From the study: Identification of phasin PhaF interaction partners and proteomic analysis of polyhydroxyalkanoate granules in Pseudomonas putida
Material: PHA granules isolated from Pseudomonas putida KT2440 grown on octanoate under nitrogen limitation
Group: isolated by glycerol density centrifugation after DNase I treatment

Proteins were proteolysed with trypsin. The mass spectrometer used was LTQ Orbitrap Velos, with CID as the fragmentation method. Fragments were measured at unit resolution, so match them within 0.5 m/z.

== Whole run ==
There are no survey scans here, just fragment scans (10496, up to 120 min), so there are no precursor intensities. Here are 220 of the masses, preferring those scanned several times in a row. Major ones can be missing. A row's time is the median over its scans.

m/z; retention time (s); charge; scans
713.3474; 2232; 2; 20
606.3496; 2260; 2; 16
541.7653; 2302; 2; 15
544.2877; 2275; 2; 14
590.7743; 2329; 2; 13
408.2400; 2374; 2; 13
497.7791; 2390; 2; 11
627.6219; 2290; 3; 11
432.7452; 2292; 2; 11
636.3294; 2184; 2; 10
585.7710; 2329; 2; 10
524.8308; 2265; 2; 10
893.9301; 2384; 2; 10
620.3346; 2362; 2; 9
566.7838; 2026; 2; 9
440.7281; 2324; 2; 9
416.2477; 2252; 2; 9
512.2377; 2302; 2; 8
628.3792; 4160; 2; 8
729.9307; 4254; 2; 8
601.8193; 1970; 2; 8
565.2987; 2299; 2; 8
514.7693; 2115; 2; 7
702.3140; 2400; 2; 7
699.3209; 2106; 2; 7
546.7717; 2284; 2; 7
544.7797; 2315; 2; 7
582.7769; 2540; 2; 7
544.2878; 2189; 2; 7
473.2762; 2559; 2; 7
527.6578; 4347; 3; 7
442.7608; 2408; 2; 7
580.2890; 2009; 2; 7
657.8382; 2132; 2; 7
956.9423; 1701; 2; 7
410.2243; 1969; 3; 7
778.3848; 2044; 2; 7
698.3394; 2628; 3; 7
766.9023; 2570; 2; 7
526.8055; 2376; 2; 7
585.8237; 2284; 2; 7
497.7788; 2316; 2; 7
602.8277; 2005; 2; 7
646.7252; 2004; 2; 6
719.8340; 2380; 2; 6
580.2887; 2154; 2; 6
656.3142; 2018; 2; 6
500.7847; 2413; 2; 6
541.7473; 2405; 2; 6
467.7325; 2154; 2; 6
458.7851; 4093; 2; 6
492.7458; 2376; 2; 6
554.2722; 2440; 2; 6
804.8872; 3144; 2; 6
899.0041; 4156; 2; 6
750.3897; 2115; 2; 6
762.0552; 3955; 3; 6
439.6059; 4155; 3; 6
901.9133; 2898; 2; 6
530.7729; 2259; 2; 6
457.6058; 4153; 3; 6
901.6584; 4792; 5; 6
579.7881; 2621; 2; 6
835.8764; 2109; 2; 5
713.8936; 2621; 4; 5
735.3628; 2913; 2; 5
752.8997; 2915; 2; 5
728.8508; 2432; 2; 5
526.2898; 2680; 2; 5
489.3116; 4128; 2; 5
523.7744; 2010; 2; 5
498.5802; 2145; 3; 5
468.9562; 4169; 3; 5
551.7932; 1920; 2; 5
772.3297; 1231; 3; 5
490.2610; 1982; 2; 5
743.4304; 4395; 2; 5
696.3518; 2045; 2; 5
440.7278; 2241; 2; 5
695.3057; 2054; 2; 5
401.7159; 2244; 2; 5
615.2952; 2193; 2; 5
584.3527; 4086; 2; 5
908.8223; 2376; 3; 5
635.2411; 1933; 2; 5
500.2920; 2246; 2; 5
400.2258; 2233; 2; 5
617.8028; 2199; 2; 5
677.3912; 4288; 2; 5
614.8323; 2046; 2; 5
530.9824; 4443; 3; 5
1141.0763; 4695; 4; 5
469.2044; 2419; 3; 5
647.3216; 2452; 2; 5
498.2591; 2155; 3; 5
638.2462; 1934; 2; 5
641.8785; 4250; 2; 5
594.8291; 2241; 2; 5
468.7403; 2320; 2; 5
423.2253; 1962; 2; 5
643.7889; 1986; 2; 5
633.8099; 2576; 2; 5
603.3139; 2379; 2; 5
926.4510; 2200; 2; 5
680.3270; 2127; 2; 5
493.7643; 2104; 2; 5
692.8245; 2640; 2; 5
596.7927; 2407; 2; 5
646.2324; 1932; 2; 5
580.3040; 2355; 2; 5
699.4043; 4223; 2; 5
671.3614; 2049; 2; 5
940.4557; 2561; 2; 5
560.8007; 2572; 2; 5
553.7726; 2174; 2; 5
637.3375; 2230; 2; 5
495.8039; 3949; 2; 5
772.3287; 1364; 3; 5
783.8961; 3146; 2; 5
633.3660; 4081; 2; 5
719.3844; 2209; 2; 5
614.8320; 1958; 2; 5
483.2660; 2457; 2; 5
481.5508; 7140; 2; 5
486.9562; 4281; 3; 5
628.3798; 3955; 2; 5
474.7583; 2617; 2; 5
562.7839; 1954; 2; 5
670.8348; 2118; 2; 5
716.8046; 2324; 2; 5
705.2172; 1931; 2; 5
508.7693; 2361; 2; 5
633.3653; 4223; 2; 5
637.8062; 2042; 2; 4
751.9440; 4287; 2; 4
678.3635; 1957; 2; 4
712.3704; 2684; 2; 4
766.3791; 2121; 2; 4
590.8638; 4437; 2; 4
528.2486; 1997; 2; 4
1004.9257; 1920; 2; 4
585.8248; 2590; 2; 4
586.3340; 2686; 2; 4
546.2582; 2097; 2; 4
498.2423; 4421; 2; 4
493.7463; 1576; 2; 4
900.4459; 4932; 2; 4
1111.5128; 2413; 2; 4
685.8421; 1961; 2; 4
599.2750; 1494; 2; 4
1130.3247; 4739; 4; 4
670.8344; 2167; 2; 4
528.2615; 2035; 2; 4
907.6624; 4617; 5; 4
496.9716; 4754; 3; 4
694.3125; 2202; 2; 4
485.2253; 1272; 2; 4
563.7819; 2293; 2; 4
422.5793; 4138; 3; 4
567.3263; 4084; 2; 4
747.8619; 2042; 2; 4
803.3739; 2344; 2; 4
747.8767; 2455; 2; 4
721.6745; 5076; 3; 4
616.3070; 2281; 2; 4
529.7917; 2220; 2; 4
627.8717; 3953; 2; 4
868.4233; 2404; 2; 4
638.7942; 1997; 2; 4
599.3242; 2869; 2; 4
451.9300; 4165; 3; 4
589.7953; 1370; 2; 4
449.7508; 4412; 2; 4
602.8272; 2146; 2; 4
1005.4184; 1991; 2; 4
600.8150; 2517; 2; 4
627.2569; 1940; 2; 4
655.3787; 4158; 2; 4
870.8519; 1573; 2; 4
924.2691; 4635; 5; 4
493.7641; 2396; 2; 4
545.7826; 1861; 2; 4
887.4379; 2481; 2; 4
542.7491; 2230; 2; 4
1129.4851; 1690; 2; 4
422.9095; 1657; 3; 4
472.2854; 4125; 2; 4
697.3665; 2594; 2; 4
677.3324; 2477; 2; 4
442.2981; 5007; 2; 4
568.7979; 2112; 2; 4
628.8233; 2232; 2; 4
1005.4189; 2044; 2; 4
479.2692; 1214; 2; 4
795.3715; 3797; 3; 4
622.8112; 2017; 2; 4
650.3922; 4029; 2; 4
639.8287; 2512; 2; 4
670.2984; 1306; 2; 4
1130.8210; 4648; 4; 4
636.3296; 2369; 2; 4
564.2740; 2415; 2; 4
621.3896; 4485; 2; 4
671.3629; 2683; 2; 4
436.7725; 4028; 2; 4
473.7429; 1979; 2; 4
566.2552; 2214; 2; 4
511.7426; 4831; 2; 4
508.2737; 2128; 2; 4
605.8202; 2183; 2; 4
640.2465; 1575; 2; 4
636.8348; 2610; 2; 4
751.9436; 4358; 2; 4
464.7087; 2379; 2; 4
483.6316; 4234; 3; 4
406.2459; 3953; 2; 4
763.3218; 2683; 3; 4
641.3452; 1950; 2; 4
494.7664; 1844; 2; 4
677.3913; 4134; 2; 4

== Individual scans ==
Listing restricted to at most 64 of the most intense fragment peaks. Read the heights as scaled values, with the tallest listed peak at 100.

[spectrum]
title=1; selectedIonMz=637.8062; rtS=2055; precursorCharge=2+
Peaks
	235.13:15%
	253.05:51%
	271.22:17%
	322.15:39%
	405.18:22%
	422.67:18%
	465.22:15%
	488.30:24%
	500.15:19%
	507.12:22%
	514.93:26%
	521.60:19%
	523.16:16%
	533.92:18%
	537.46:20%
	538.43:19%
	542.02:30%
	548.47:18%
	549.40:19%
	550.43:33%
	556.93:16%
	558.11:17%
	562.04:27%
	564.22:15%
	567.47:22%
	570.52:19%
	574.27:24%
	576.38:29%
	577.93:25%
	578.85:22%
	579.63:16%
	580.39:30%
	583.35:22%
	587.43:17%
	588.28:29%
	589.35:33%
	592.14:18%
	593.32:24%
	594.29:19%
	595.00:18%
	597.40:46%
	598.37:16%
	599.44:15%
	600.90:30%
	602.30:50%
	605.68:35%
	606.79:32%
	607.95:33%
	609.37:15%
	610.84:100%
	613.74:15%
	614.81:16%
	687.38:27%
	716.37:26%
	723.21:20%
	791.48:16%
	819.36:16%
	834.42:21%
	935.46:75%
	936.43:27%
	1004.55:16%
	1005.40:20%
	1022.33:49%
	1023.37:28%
Interpretation: DHSTFANVGAGAK
Confidence: confident, 99%
Source protein: Outer membrane porin F (oprF, Q88L46)
Identified fragments: y_10 (935.46), b_2 (253.05), y_11 (1022.33), b_3-H2O (322.15), y_12++ (580.39), b_5 (588.28), y_11 iso1 (1023.37), y_10 iso1 (936.43), y_8 (687.38), y_9 (834.42), b_2-H2O (235.13)

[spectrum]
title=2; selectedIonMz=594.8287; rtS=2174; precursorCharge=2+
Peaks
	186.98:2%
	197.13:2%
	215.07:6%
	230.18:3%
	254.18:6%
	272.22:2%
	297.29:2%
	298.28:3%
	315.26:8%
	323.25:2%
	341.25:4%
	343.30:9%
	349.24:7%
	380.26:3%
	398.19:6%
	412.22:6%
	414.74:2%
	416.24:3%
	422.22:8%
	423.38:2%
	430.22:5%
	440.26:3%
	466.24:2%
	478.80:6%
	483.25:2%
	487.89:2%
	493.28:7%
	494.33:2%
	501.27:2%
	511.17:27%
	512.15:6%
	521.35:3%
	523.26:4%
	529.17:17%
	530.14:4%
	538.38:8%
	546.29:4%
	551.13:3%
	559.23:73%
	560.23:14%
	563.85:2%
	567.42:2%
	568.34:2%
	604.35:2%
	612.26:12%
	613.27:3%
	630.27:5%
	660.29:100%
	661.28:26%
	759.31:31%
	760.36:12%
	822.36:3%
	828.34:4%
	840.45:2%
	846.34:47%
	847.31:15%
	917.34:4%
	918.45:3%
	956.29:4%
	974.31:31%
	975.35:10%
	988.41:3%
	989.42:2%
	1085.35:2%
Interpretation: LTGASVTPISSR
Confidence: confident, 99%
Source protein: Polyhydroxyalkanoate granule-associated protein GA2 (PP_5007, Q88D21)
Identified fragments: y_6 (660.29), y_5 (559.23), y_8 (846.34), y_7 (759.31), y_10 (974.31), b_6-H2O (511.17), y_6 iso1 (661.28), b_6 (529.17), y_8 iso1 (847.31), y_5 iso1 (560.23), b_7-H2O (612.26), y_7 iso1 (760.36), y_10 iso1 (975.35), b_4 (343.30), a_4 (315.26), y_11++ (538.38), y_3 (349.24), b_3-H2O (254.18), b_5-H2O (412.22), b_2 (215.07), b_6-H2O iso1 (512.15), b_7 (630.27), b_5 (430.22), y_9 (917.34), b_6 iso1 (530.14), y_8-H2O (828.34), b_7-H2O iso1 (613.27), y_9 iso1 (918.45), b_9-H2O (822.36), y_7++ (380.26), b_2-H2O (197.13), b_9 (840.45)

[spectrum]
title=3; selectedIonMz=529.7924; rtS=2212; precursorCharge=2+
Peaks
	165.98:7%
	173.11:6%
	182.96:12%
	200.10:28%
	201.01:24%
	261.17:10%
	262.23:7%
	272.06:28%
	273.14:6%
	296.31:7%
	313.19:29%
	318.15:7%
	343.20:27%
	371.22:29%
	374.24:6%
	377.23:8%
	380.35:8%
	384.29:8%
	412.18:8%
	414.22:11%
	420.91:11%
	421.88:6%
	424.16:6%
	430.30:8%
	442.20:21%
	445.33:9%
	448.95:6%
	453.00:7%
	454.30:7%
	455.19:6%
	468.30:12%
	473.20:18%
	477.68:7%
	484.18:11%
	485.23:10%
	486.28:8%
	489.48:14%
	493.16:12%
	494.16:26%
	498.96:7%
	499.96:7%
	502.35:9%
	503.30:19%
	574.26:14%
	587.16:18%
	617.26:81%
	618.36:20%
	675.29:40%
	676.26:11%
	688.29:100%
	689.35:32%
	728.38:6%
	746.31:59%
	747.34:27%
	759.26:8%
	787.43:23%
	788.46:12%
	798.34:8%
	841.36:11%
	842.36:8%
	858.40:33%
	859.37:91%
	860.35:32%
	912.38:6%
Interpretation: AQLATEALGGK
Confidence: confident, 99%
Source protein: DUF541 domain-containing protein (PP_0886, Q88PG4)
Identified fragments: y_9 (859.37), y_8 (746.31), y_7 (675.29), y_9 iso1 (860.35), b_3 (313.19), b_2 (200.10), y_8 iso1 (747.34), y_10++ (494.16), y_6 (574.26), b_2-NH3 (182.96), y_7 iso1 (676.26), y_3 (261.17), y_5 (445.33), b_8 (798.34), b_4 (384.29), y_9++ (430.30), y_8-H2O (728.38), y_4 (374.24), b_10 (912.38)

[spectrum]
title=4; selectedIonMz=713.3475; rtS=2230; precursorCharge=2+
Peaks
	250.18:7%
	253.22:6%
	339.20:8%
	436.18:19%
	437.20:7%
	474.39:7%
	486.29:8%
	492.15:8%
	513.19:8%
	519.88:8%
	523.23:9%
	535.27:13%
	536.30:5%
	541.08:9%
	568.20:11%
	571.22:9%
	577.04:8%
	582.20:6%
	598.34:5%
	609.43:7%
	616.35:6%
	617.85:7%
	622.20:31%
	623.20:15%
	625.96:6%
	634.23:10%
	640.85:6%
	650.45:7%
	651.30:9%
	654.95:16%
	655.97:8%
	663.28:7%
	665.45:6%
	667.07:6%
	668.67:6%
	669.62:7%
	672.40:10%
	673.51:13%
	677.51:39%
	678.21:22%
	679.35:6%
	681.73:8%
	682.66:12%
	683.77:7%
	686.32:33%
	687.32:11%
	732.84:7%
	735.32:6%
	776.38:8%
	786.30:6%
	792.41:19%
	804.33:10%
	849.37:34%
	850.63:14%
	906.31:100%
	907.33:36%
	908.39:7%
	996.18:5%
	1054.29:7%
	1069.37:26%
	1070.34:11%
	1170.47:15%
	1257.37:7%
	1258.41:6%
Interpretation: APSTYGGGLSVSSSR
Confidence: confident, 99%
Source protein: Keratin, type I cytoskeletal 14 (KRT14, P02533, Homo sapiens) (or a close relative), a common contaminant
Identified fragments: y_10 (906.31), y_14++ (677.51), y_10 iso1 (907.33), y_9 (849.37), y_6 (622.20), y_11 (1069.37), y_4 (436.18), y_8 (792.41), y_6 iso1 (623.20), y_12 (1170.47), y_5 (535.27), y_11 iso1 (1070.34), b_7 (634.23), b_9 (804.33), a_5 (492.15), a_9 (776.38), b_4-H2O (339.20), y_4 iso1 (437.20), a_8 (663.28), y_7 (735.32), b_7-H2O (616.35), b_9-H2O (786.30), y_5 iso1 (536.30)

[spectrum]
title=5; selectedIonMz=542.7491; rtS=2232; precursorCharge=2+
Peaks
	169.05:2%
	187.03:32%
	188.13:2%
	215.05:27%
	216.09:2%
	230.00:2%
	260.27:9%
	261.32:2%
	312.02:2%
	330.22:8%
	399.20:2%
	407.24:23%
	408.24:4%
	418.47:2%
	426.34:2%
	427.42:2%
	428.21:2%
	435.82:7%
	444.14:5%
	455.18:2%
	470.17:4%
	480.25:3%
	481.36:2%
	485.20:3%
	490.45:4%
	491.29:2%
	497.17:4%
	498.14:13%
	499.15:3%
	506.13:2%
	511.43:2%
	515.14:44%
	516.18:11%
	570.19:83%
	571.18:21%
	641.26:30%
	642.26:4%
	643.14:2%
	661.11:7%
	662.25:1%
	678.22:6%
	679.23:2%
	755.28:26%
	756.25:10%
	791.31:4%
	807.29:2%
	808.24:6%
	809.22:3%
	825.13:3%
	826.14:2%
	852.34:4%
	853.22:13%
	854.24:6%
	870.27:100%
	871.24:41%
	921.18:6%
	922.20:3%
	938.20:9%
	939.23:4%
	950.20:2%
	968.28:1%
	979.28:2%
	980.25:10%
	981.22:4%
Interpretation: DVDNAYM(+15.99)IK
Confidence: confident, 99%
Source protein: Keratin, type II cytoskeletal 2 epidermal (KRT2, P35908, Homo sapiens) (or a close relative), a common contaminant
Identified fragments: y_7 (870.27), y_4 (570.19), b_5 (515.14), y_7 iso1 (871.24), a_2 (187.03), y_5 (641.26), b_2 (215.05), y_6 (755.28), y_3 (407.24), y_4 iso1 (571.18), b_5-NH3 (498.14), y_7-NH3 (853.22), b_5 iso1 (516.18), y_6 iso1 (756.25), b_8 (938.20), y_2 (260.27), b_3 (330.22), b_6-NH3 (661.11), y_7++ (435.82), y_7-NH3 iso1 (854.24), b_6 (678.22), b_7-NH3 (808.24), b_4 (444.14), y_5 iso1 (642.26), y_7-H2O (852.34), b_5-H2O (497.17), y_3 iso1 (408.24), b_8 iso1 (939.23), b_7 (825.13), b_7-NH3 iso1 (809.22), b_5-NH3 iso1 (499.15), y_8++ (485.20), b_6 iso1 (679.23), b_7 iso1 (826.14), b_7-H2O (807.29), b_6-NH3 iso1 (662.25)

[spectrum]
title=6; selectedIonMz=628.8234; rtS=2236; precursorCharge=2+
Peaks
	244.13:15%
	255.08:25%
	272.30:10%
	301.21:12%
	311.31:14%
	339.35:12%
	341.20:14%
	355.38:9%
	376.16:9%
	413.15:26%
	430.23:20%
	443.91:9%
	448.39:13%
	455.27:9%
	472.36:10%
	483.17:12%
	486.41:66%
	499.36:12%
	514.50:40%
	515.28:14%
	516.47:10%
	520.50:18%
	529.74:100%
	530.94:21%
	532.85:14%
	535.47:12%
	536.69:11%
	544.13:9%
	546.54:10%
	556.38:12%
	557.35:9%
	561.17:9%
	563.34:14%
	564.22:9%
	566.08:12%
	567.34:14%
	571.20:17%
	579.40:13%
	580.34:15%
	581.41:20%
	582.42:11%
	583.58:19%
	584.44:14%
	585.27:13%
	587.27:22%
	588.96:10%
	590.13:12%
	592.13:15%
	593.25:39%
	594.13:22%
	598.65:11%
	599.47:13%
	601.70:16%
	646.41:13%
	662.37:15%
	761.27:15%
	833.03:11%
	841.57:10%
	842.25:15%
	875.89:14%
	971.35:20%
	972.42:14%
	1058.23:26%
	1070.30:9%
Interpretation: VVSPIDDTPASR
Confidence: confident, 99%
Source protein: Carboxy-terminal-processing protease (ctpA, Q88CX2)
Identified fragments: y_10++ (529.74), y_9++ (486.41), b_6-H2O (593.25), y_10 (1058.23), y_9 (971.35), y_4 (430.23), y_7 (761.27), y_9 iso1 (972.42), y_11++ (579.40)

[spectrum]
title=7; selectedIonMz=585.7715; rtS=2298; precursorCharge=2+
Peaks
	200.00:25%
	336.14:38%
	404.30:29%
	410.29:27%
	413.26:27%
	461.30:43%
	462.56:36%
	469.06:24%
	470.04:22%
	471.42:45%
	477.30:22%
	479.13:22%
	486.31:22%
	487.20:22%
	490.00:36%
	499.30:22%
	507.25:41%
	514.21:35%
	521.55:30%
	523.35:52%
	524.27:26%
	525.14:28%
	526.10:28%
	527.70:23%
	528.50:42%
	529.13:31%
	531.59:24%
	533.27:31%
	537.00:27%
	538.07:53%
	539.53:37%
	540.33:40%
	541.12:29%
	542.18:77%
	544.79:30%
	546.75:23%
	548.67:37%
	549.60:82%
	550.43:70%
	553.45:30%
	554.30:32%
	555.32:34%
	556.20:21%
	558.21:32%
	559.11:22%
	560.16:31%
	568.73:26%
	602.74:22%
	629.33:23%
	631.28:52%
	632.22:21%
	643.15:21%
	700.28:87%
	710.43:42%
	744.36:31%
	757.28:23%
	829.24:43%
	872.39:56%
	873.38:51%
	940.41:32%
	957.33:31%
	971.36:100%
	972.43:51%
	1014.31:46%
Interpretation: (+57.02)-VGQEGADYFK
Confidence: fairly confident, 85%
Source protein: Poly granule-associated protein (PP_5008, Q88D20)
Identified fragments: y_6 (700.28), y_9 (1014.31), y_7 (829.24), y_8 (957.33), y_8++ (479.13), y_5 (643.15)

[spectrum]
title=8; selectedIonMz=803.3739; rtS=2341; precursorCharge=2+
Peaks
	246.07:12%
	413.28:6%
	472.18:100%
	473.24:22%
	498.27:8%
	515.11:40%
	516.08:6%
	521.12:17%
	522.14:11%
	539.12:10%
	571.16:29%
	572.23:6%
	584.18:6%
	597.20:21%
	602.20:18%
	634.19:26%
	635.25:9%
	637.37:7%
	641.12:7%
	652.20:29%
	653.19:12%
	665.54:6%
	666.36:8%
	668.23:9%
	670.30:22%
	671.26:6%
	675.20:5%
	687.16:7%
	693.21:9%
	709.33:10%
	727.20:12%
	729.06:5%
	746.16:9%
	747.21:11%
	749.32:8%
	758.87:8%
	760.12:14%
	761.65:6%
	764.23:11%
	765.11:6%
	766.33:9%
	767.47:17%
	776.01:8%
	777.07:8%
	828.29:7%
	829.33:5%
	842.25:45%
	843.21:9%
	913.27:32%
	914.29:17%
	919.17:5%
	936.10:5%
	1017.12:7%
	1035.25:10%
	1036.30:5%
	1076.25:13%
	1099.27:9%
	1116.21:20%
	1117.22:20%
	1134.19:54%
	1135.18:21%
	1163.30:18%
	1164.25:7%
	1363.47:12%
Interpretation: NQAESYAN(+0.98)GVVPEAR
Confidence: confident, 99%
Source protein: Protein HflK (hflK, Q88DD5)
Identified fragments: y_4 (472.18), b_11 (1134.19), y_8 (842.25), y_9 (913.27), y_6-H2O (652.20), y_5 (571.16), y_4 iso1 (473.24), y_6 (670.30), b_11 iso1 (1135.18), b_11-H2O (1116.21), y_11 (1163.30), y_9 iso1 (914.29), y_10 (1076.25), y_7 (727.20), y_6-H2O iso1 (653.19), y_13 (1363.47), y_2 (246.07), b_7-NH3 (747.21), b_7 (764.23), y_7-H2O (709.33), b_10 (1035.25), y_8 iso1 (843.21), b_6 (693.21), b_7-H2O or y_14++ (746.16), y_11 iso1 (1164.25), b_10-H2O (1017.12), y_6 iso1 (671.26), y_5 iso1 (572.23), b_7 iso1 (765.11), b_9 (936.10), b_6-H2O (675.20), b_9-NH3 (919.17), b_10 iso1 (1036.30)

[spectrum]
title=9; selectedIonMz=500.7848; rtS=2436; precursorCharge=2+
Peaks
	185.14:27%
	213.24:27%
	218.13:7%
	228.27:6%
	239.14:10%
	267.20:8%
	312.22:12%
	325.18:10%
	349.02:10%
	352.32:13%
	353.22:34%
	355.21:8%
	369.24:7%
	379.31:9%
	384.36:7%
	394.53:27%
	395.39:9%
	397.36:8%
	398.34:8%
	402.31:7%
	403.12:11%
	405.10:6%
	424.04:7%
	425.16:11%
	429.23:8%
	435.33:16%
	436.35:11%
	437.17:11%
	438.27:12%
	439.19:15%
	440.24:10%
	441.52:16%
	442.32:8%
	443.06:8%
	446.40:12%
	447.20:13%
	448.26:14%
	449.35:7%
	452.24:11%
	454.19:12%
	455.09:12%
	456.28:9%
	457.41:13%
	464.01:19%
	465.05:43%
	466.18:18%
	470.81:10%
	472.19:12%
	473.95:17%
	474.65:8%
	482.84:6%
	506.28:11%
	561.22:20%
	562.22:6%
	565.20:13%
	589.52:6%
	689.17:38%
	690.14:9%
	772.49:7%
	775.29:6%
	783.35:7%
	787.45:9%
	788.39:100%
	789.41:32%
Interpretation: LVVEIDNAK
Confidence: confident, 98%
Identified fragments: y_7 (788.39), y_6 (689.17), y_7 iso1 (789.41), b_2 (213.24), a_2 (185.14), y_4 (447.20), b_3 (312.22), y_6 iso1 (690.14), y_4-H2O (429.23), b_7 (783.35), y_2 (218.13)

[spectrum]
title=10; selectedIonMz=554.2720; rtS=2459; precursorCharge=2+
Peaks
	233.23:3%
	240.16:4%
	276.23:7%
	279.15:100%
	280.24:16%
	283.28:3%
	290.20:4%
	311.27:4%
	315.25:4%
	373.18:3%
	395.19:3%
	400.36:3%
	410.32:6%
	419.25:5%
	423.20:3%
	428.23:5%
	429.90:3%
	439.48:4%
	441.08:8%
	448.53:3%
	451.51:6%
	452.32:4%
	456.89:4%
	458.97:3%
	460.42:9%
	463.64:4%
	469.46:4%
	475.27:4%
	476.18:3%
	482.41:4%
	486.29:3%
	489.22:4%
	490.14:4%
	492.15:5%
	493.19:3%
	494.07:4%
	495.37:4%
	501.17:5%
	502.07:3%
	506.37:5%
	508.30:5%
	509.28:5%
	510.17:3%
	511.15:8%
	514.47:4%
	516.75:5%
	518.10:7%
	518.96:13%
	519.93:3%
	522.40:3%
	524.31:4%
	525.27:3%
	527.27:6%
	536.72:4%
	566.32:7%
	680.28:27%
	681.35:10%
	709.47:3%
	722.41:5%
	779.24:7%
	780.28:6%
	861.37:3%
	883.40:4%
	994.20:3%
Interpretation: LGSAVNFEDR
Confidence: confident, 99%
Source protein: Lipid A deacylase (pagL-II, Q88I47)
Identified fragments: y_5 (680.28), y_5 iso1 (681.35), y_8-H2O++ (460.42), y_4 (566.32), b_5-H2O (410.32), y_3 (419.25), b_5 (428.23), y_2 (290.20), b_3-H2O (240.16), b_4-H2O (311.27), b_6-H2O (524.31)

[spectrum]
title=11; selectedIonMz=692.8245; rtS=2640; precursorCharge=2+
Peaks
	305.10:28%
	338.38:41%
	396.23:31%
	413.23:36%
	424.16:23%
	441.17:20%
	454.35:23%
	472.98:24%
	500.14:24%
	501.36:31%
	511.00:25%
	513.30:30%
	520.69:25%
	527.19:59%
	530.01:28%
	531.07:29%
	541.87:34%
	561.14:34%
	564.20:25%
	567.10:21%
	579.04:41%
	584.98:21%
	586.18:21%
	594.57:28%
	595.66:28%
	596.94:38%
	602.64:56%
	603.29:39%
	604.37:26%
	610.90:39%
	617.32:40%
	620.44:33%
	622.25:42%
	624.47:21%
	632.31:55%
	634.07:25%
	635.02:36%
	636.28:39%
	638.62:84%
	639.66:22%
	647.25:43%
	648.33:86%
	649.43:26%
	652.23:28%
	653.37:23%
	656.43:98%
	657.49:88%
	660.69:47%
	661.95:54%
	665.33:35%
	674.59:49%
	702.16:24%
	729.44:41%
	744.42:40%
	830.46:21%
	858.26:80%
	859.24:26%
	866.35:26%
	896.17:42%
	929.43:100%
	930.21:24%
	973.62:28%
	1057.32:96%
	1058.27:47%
Interpretation: DLVQANQDYYR
Confidence: confident, 99%
Source protein: Probable efflux pump outer membrane protein TtgC (ttgC, Q88N32)
Identified fragments: y_7 (929.43), y_8 (1057.32), y_6 (858.26), b_5 (527.19), y_8 iso1 (1058.27), y_2 (338.38), y_9++ (579.04), y_5 (744.42), y_3 (501.36), y_6 iso1 (859.24), b_8-H2O (866.35)

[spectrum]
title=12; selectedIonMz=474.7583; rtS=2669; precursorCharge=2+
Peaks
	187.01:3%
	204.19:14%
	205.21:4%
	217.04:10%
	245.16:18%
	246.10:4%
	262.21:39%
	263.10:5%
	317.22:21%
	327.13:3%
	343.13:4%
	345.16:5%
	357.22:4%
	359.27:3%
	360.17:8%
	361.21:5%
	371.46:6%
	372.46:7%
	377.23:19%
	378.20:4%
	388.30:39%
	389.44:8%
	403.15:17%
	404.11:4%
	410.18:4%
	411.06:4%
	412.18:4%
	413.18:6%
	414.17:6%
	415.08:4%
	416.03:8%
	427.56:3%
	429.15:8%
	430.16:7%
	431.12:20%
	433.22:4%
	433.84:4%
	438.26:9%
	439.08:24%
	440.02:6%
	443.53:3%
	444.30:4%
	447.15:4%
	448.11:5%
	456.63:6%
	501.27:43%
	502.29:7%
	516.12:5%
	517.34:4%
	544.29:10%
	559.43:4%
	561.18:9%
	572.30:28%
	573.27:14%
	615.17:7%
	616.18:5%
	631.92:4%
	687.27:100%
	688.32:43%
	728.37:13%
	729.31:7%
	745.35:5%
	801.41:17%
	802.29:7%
Interpretation: FNDALALGK
Confidence: confident, 99%
Source protein: Long-chain-fatty-acid--CoA ligase (fadD-I, Q88EB7)
Identified fragments: y_7 (687.27), y_5 (501.27), y_7 iso1 (688.32), b_2 (262.21), y_4 (388.30), y_6 (572.30), y_3 (317.22), b_4-NH3 (431.12), b_3 (377.23), b_2-NH3 (245.16), y_8 (801.41), y_6 iso1 (573.27), y_2 (204.19), b_7-NH3 (728.37), b_5-NH3 (544.29), b_5 (561.18), b_3-NH3 (360.17), y_4 iso1 (389.44), y_5 iso1 (502.29), b_6-NH3 (615.17), b_7-NH3 iso1 (729.31), b_4 (448.11), b_7 (745.35), b_3 iso1 (378.20), b_3-H2O (359.27)

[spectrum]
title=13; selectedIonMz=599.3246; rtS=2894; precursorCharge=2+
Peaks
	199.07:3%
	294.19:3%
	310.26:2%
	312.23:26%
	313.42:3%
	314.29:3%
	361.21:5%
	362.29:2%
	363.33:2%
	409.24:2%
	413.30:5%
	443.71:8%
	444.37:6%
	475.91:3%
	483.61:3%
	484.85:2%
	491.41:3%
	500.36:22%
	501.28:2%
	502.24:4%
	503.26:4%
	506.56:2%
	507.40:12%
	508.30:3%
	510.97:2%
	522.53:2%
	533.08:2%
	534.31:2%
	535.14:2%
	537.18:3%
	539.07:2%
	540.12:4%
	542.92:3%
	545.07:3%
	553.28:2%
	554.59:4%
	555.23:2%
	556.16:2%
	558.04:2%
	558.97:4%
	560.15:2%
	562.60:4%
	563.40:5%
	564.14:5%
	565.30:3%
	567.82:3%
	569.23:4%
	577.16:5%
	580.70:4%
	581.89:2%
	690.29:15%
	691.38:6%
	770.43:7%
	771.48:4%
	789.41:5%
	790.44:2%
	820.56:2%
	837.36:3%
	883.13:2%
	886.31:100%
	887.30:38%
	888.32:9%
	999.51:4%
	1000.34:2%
Interpretation: TPIPVLTDADR
Confidence: fairly confident, 95%
Source protein: Copper resistance protein B (copB-II, Q88C04)
Identified fragments: y_8 (886.31), y_8 iso1 (887.30), b_3 (312.23), y_9++ (500.36), y_6 (690.29), y_8++ (443.71), y_6 iso1 (691.38), y_5 (577.16), y_3 (361.21), y_7 (789.41), y_9 (999.51), b_8 (837.36), b_2 (199.07), b_3-H2O (294.19), b_4 (409.24), y_7 iso1 (790.44), y_3 iso1 (362.29), y_9 iso1 (1000.34)

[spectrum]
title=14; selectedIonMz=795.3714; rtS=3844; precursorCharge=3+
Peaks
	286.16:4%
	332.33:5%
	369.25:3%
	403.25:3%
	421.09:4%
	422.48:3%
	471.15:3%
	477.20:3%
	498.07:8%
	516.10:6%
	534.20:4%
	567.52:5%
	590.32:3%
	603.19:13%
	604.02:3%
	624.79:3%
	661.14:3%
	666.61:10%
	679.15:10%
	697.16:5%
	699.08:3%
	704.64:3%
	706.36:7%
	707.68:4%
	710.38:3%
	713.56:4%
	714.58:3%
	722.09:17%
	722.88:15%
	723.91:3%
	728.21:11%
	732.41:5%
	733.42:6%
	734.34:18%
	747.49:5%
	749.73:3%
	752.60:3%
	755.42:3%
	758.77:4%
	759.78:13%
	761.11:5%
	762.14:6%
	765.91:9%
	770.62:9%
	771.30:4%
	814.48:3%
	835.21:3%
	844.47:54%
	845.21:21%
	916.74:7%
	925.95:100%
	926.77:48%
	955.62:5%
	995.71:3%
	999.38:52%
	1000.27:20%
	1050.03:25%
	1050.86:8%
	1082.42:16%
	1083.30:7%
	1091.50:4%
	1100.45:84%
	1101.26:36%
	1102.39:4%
Interpretation: AITTFYFEYDSSDLKPEAMR
Confidence: confident, 99%
Source protein: Peptidoglycan-associated lipoprotein (pal, P0A138)
Identified fragments: y_15++ (925.95), y_18++ (1100.45), y_7 or b_7 (844.47), y_16++ (999.38), y_17++ (1050.03), y_18+++ (734.34), y_5 (603.19), y_18-H2O+++ (728.21), y_16+++ (666.61), y_19-H2O+++ (765.91), y_13++ or b_13++ (770.62), y_12++ (706.36), y_10++ (567.52), b_3 (286.16), b_5 (534.20), b_4-H2O (369.25), y_11++ (624.79), y_5 iso1 (604.02)

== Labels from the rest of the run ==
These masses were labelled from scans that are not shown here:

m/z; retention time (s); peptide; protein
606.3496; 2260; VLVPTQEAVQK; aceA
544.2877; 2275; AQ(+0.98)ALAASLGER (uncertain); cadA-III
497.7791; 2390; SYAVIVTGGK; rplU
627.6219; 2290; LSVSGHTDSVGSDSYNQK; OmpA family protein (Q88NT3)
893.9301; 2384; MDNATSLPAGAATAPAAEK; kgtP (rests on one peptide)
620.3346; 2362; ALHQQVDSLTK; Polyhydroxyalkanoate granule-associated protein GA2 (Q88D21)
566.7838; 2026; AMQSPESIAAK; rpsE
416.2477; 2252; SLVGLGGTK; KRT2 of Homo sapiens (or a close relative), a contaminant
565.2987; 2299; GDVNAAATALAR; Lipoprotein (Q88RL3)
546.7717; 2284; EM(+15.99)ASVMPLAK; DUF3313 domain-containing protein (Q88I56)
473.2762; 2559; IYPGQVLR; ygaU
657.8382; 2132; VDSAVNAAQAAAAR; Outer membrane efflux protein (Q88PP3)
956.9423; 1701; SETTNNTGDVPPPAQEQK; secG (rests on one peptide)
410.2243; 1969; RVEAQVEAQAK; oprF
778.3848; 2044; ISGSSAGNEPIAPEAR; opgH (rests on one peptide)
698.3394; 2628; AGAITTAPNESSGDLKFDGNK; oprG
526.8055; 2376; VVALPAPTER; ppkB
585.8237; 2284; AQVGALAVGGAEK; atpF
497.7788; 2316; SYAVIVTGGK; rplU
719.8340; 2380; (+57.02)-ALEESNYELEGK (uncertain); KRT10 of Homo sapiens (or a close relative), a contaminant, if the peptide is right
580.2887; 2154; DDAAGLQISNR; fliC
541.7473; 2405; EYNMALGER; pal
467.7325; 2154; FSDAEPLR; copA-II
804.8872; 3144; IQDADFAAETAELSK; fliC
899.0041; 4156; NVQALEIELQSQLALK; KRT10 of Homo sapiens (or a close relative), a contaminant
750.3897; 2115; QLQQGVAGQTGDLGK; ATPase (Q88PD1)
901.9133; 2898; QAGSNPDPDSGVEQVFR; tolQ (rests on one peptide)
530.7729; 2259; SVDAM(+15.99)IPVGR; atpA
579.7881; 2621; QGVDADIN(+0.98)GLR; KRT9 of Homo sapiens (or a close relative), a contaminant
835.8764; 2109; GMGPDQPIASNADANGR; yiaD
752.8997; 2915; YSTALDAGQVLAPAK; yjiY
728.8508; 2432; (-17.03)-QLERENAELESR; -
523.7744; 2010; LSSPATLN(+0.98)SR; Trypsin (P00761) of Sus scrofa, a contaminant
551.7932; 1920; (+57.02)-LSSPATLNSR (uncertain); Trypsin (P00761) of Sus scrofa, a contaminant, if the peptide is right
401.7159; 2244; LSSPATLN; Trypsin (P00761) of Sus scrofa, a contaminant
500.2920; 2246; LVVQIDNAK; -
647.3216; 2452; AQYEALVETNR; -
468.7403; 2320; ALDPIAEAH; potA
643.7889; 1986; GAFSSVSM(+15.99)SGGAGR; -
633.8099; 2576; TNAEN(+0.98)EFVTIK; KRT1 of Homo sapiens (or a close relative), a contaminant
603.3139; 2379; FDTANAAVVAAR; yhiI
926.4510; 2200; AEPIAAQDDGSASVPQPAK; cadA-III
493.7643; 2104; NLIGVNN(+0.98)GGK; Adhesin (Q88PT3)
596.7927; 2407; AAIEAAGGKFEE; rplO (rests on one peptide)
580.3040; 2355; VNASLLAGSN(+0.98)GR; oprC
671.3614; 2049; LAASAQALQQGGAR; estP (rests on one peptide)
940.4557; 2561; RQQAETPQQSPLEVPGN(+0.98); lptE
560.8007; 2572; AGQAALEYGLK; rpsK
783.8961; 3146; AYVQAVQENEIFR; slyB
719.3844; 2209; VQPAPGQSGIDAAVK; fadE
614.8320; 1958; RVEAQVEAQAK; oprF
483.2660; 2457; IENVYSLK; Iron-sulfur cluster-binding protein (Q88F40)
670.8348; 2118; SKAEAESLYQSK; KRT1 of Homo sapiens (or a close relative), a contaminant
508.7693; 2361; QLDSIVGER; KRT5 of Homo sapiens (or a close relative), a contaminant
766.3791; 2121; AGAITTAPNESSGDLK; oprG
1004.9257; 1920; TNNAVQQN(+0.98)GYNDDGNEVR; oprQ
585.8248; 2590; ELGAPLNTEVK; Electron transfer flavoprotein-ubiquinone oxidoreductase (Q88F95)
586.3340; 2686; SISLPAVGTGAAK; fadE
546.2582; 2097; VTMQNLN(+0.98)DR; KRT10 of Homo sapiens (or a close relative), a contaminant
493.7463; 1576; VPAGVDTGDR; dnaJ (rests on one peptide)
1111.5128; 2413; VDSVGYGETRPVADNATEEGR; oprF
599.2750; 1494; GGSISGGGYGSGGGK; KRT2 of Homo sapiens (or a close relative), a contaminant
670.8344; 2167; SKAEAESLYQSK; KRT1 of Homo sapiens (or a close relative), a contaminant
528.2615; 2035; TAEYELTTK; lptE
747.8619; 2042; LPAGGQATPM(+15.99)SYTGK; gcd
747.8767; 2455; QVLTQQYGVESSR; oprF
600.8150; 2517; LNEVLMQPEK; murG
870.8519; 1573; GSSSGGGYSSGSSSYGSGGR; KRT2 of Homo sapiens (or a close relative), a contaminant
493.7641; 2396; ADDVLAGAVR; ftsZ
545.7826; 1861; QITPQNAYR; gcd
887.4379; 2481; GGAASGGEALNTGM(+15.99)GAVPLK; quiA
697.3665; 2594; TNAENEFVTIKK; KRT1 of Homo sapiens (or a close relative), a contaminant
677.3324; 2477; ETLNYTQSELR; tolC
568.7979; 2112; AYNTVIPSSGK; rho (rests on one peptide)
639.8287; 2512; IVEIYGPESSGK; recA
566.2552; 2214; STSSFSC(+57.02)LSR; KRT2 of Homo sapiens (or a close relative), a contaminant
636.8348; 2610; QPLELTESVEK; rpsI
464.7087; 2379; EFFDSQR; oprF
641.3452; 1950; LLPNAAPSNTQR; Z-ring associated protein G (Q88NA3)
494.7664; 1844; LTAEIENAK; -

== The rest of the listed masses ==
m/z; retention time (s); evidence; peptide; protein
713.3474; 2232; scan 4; APSTYGGGLSVSSSR; KRT14 of Homo sapiens (or a close relative), a contaminant
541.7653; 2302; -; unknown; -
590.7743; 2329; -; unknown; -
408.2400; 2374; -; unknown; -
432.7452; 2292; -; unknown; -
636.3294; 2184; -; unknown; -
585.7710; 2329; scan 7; (+57.02)-VGQEGADYFK; Poly granule-associated protein (Q88D20)
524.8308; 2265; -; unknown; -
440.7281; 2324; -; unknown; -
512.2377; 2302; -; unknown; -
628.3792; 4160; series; probably an ethoxylated polymer, in a series 44.026 Da apart in neutral mass; -
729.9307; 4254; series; probably an ethoxylated polymer, in a series 44.026 Da apart in neutral mass; -
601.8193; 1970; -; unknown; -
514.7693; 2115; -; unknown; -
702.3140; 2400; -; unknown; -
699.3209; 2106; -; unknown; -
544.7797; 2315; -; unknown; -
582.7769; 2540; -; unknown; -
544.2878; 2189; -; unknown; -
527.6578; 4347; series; probably an ethoxylated polymer, in a series 44.026 Da apart in neutral mass; -
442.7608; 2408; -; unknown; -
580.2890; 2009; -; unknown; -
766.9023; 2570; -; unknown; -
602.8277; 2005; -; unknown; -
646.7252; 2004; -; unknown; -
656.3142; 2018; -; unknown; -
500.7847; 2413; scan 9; LVVEIDNAK; -
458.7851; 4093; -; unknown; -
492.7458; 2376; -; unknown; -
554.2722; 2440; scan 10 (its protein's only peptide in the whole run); LGSAVNFEDR; pagL-II (rests on one peptide)
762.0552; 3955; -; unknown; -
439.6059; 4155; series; probably an ethoxylated polymer, in a series 44.026 Da apart in neutral mass; -
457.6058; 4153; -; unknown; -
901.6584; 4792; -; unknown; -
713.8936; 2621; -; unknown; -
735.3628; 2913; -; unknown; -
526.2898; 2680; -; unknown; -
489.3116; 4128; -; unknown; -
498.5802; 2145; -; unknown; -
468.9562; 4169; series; probably an ethoxylated polymer, in a series 44.026 Da apart in neutral mass; -
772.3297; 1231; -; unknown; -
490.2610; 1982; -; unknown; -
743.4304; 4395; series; probably an ethoxylated polymer, in a series 44.026 Da apart in neutral mass; -
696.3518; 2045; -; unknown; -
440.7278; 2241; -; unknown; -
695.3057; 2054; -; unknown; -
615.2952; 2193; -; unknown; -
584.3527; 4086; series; probably an ethoxylated polymer, in a series 44.026 Da apart in neutral mass; -
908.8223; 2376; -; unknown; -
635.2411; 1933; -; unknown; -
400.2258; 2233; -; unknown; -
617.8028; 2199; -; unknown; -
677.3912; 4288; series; probably an ethoxylated polymer, in a series 44.026 Da apart in neutral mass; -
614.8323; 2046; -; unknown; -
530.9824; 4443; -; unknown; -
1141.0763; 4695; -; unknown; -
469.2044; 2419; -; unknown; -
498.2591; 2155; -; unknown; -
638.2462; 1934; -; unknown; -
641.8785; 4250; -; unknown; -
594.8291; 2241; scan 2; LTGASVTPISSR; Polyhydroxyalkanoate granule-associated protein GA2 (Q88D21)
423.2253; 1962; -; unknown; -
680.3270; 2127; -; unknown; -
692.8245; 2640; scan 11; DLVQANQDYYR; ttgC
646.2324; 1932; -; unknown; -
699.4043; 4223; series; probably an ethoxylated polymer, in a series 44.026 Da apart in neutral mass; -
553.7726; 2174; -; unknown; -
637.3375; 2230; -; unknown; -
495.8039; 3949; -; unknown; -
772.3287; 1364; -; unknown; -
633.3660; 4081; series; probably an ethoxylated polymer, in a series 44.026 Da apart in neutral mass; -
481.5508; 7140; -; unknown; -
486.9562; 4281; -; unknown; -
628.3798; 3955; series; probably an ethoxylated polymer, in a series 44.026 Da apart in neutral mass; -
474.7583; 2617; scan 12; FNDALALGK; fadD-I
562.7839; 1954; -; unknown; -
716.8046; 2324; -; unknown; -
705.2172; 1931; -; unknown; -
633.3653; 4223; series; probably an ethoxylated polymer, in a series 44.026 Da apart in neutral mass; -
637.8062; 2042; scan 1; DHSTFANVGAGAK; oprF
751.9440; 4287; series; probably an ethoxylated polymer, in a series 44.026 Da apart in neutral mass; -
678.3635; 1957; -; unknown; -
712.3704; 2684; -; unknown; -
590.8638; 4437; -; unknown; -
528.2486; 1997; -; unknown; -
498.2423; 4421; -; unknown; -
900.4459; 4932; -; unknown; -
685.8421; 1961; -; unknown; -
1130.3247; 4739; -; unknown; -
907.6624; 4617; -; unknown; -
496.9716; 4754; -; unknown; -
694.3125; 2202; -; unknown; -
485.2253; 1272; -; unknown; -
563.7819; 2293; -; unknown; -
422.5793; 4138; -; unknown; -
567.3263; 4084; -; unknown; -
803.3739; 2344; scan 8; NQAESYAN(+0.98)GVVPEAR; hflK
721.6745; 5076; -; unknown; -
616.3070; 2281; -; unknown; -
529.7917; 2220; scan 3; AQLATEALGGK; DUF541 domain-containing protein (Q88PG4)
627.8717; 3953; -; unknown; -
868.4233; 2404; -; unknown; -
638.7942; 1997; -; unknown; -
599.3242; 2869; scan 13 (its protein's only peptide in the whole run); TPIPVLTDADR; copB-II (rests on one peptide)
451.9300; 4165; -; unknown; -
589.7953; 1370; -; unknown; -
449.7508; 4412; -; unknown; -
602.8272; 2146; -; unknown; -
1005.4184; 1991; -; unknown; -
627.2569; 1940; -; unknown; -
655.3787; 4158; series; probably an ethoxylated polymer, in a series 44.026 Da apart in neutral mass; -
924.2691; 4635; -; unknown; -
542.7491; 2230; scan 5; DVDNAYM(+15.99)IK; KRT2 of Homo sapiens (or a close relative), a contaminant
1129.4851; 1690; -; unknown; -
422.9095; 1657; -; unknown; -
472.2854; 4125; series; probably an ethoxylated polymer, in a series 44.026 Da apart in neutral mass; -
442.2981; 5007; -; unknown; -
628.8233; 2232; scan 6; VVSPIDDTPASR; ctpA
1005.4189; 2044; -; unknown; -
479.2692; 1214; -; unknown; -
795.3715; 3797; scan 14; AITTFYFEYDSSDLKPEAMR; pal
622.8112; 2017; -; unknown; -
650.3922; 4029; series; probably an ethoxylated polymer, in a series 44.026 Da apart in neutral mass; -
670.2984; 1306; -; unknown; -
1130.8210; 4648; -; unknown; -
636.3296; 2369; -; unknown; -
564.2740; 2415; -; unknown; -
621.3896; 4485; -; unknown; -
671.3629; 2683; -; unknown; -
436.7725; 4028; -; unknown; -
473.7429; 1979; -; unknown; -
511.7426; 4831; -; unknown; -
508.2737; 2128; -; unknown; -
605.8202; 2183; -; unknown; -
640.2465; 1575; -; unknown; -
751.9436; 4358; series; probably an ethoxylated polymer, in a series 44.026 Da apart in neutral mass; -
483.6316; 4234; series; probably an ethoxylated polymer, in a series 44.026 Da apart in neutral mass; -
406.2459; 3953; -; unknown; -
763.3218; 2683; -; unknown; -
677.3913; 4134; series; probably an ethoxylated polymer, in a series 44.026 Da apart in neutral mass; -

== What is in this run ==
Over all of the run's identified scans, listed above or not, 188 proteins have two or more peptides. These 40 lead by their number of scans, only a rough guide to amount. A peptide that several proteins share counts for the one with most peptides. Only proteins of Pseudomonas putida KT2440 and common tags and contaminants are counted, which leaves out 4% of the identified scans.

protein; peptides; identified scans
Keratin, type II cytoskeletal 1 (KRT1, P04264, Homo sapiens), a common contaminant; 35; 102
Trypsin (P00761, Sus scrofa), a common contaminant; 7; 93
Outer membrane porin F (oprF, Q88L46); 21; 72
Keratin, type I cytoskeletal 10 (KRT10, P13645, Homo sapiens), a common contaminant; 21; 67
Keratin, type II cytoskeletal 2 epidermal (KRT2, P35908, Homo sapiens), a common contaminant; 22; 59
Polyhydroxyalkanoate granule-associated protein GA2 (PP_5007, Q88D21); 10; 51
Outer membrane protein H1 (oprH, Q88NM2); 4; 47
Keratin, type I cytoskeletal 9 (KRT9, P35527, Homo sapiens), a common contaminant; 14; 45
Keratin, type I cytoskeletal 14 (KRT14, P02533, Homo sapiens), a common contaminant; 7; 36
Agglutination protein (tolC, Q88EE6); 16; 32
Basic-amino-acid specific porin OprD (oprD, Q88NK1); 12; 28
Keratin, type II cytoskeletal 5 (KRT5, P13647, Homo sapiens), a common contaminant; 10; 24
Long-chain-fatty-acid--CoA ligase (fadD-I, Q88EB7); 9; 23
Protein HflK (hflK, Q88DD5); 7; 22
Peptidoglycan-associated lipoprotein (pal, P0A138); 5; 22
Poly(3-hydroxyalkanoate) polymerase 1 (phaA, Q88D25); 12; 20
Adhesin (PP_0765, Q88PT3); 7; 20
Large ribosomal subunit protein bL21 (rplU, Q88Q10); 2; 19
Quinoprotein glucose dehydrogenase (gcd, Q88MX4); 6; 17
Outer-membrane porin D (oprQ, Q88R66); 6; 17
Outer membrane protein OprG (oprG, Q88QI8); 6; 17
OmpA family protein (PP_1121, Q88NT3); 4; 17
ATP synthase subunit b (atpF, Q88BX0); 5; 15
Poly granule-associated protein (PP_5008, Q88D20); 3; 15
Electron transfer flavoprotein-ubiquinone oxidoreductase (PP_4203, Q88F95); 7; 14
Albumin (ALB, P02769, Bos taurus), a common contaminant; 7; 13
Outer membrane efflux protein (PP_0805, Q88PP3); 6; 13
ATP synthase subunit alpha (atpA, Q88BX2); 4; 13
Lipoprotein (PP_0116, Q88RL3); 4; 13
Major outer membrane lipoprotein (oprI, Q88KG8); 4; 13
LPS-assembly lipoprotein LptE (lptE, Q88DN0); 7; 12
Copper resistance protein A (copA-II, Q88C03); 4; 12
Acyl-coenzyme A dehydrogenase (fadE, Q88LN6); 5; 11
Flagellin (fliC, Q88ES5); 5; 11
Lipoprotein (PP_1322, Q88N90); 5; 11
DUF3313 domain-containing protein (PP_3145, Q88I56); 4; 11
OmpA/MotB domain-containing protein (yiaD, Q88PS5); 3; 11
Outer membrane lipoprotein (slyB, Q88NS3); 3; 11
Protein HflC (hflC, Q88DD6); 7; 10
Outer membrane copper receptor OprC (oprC, Q88DI7); 5; 10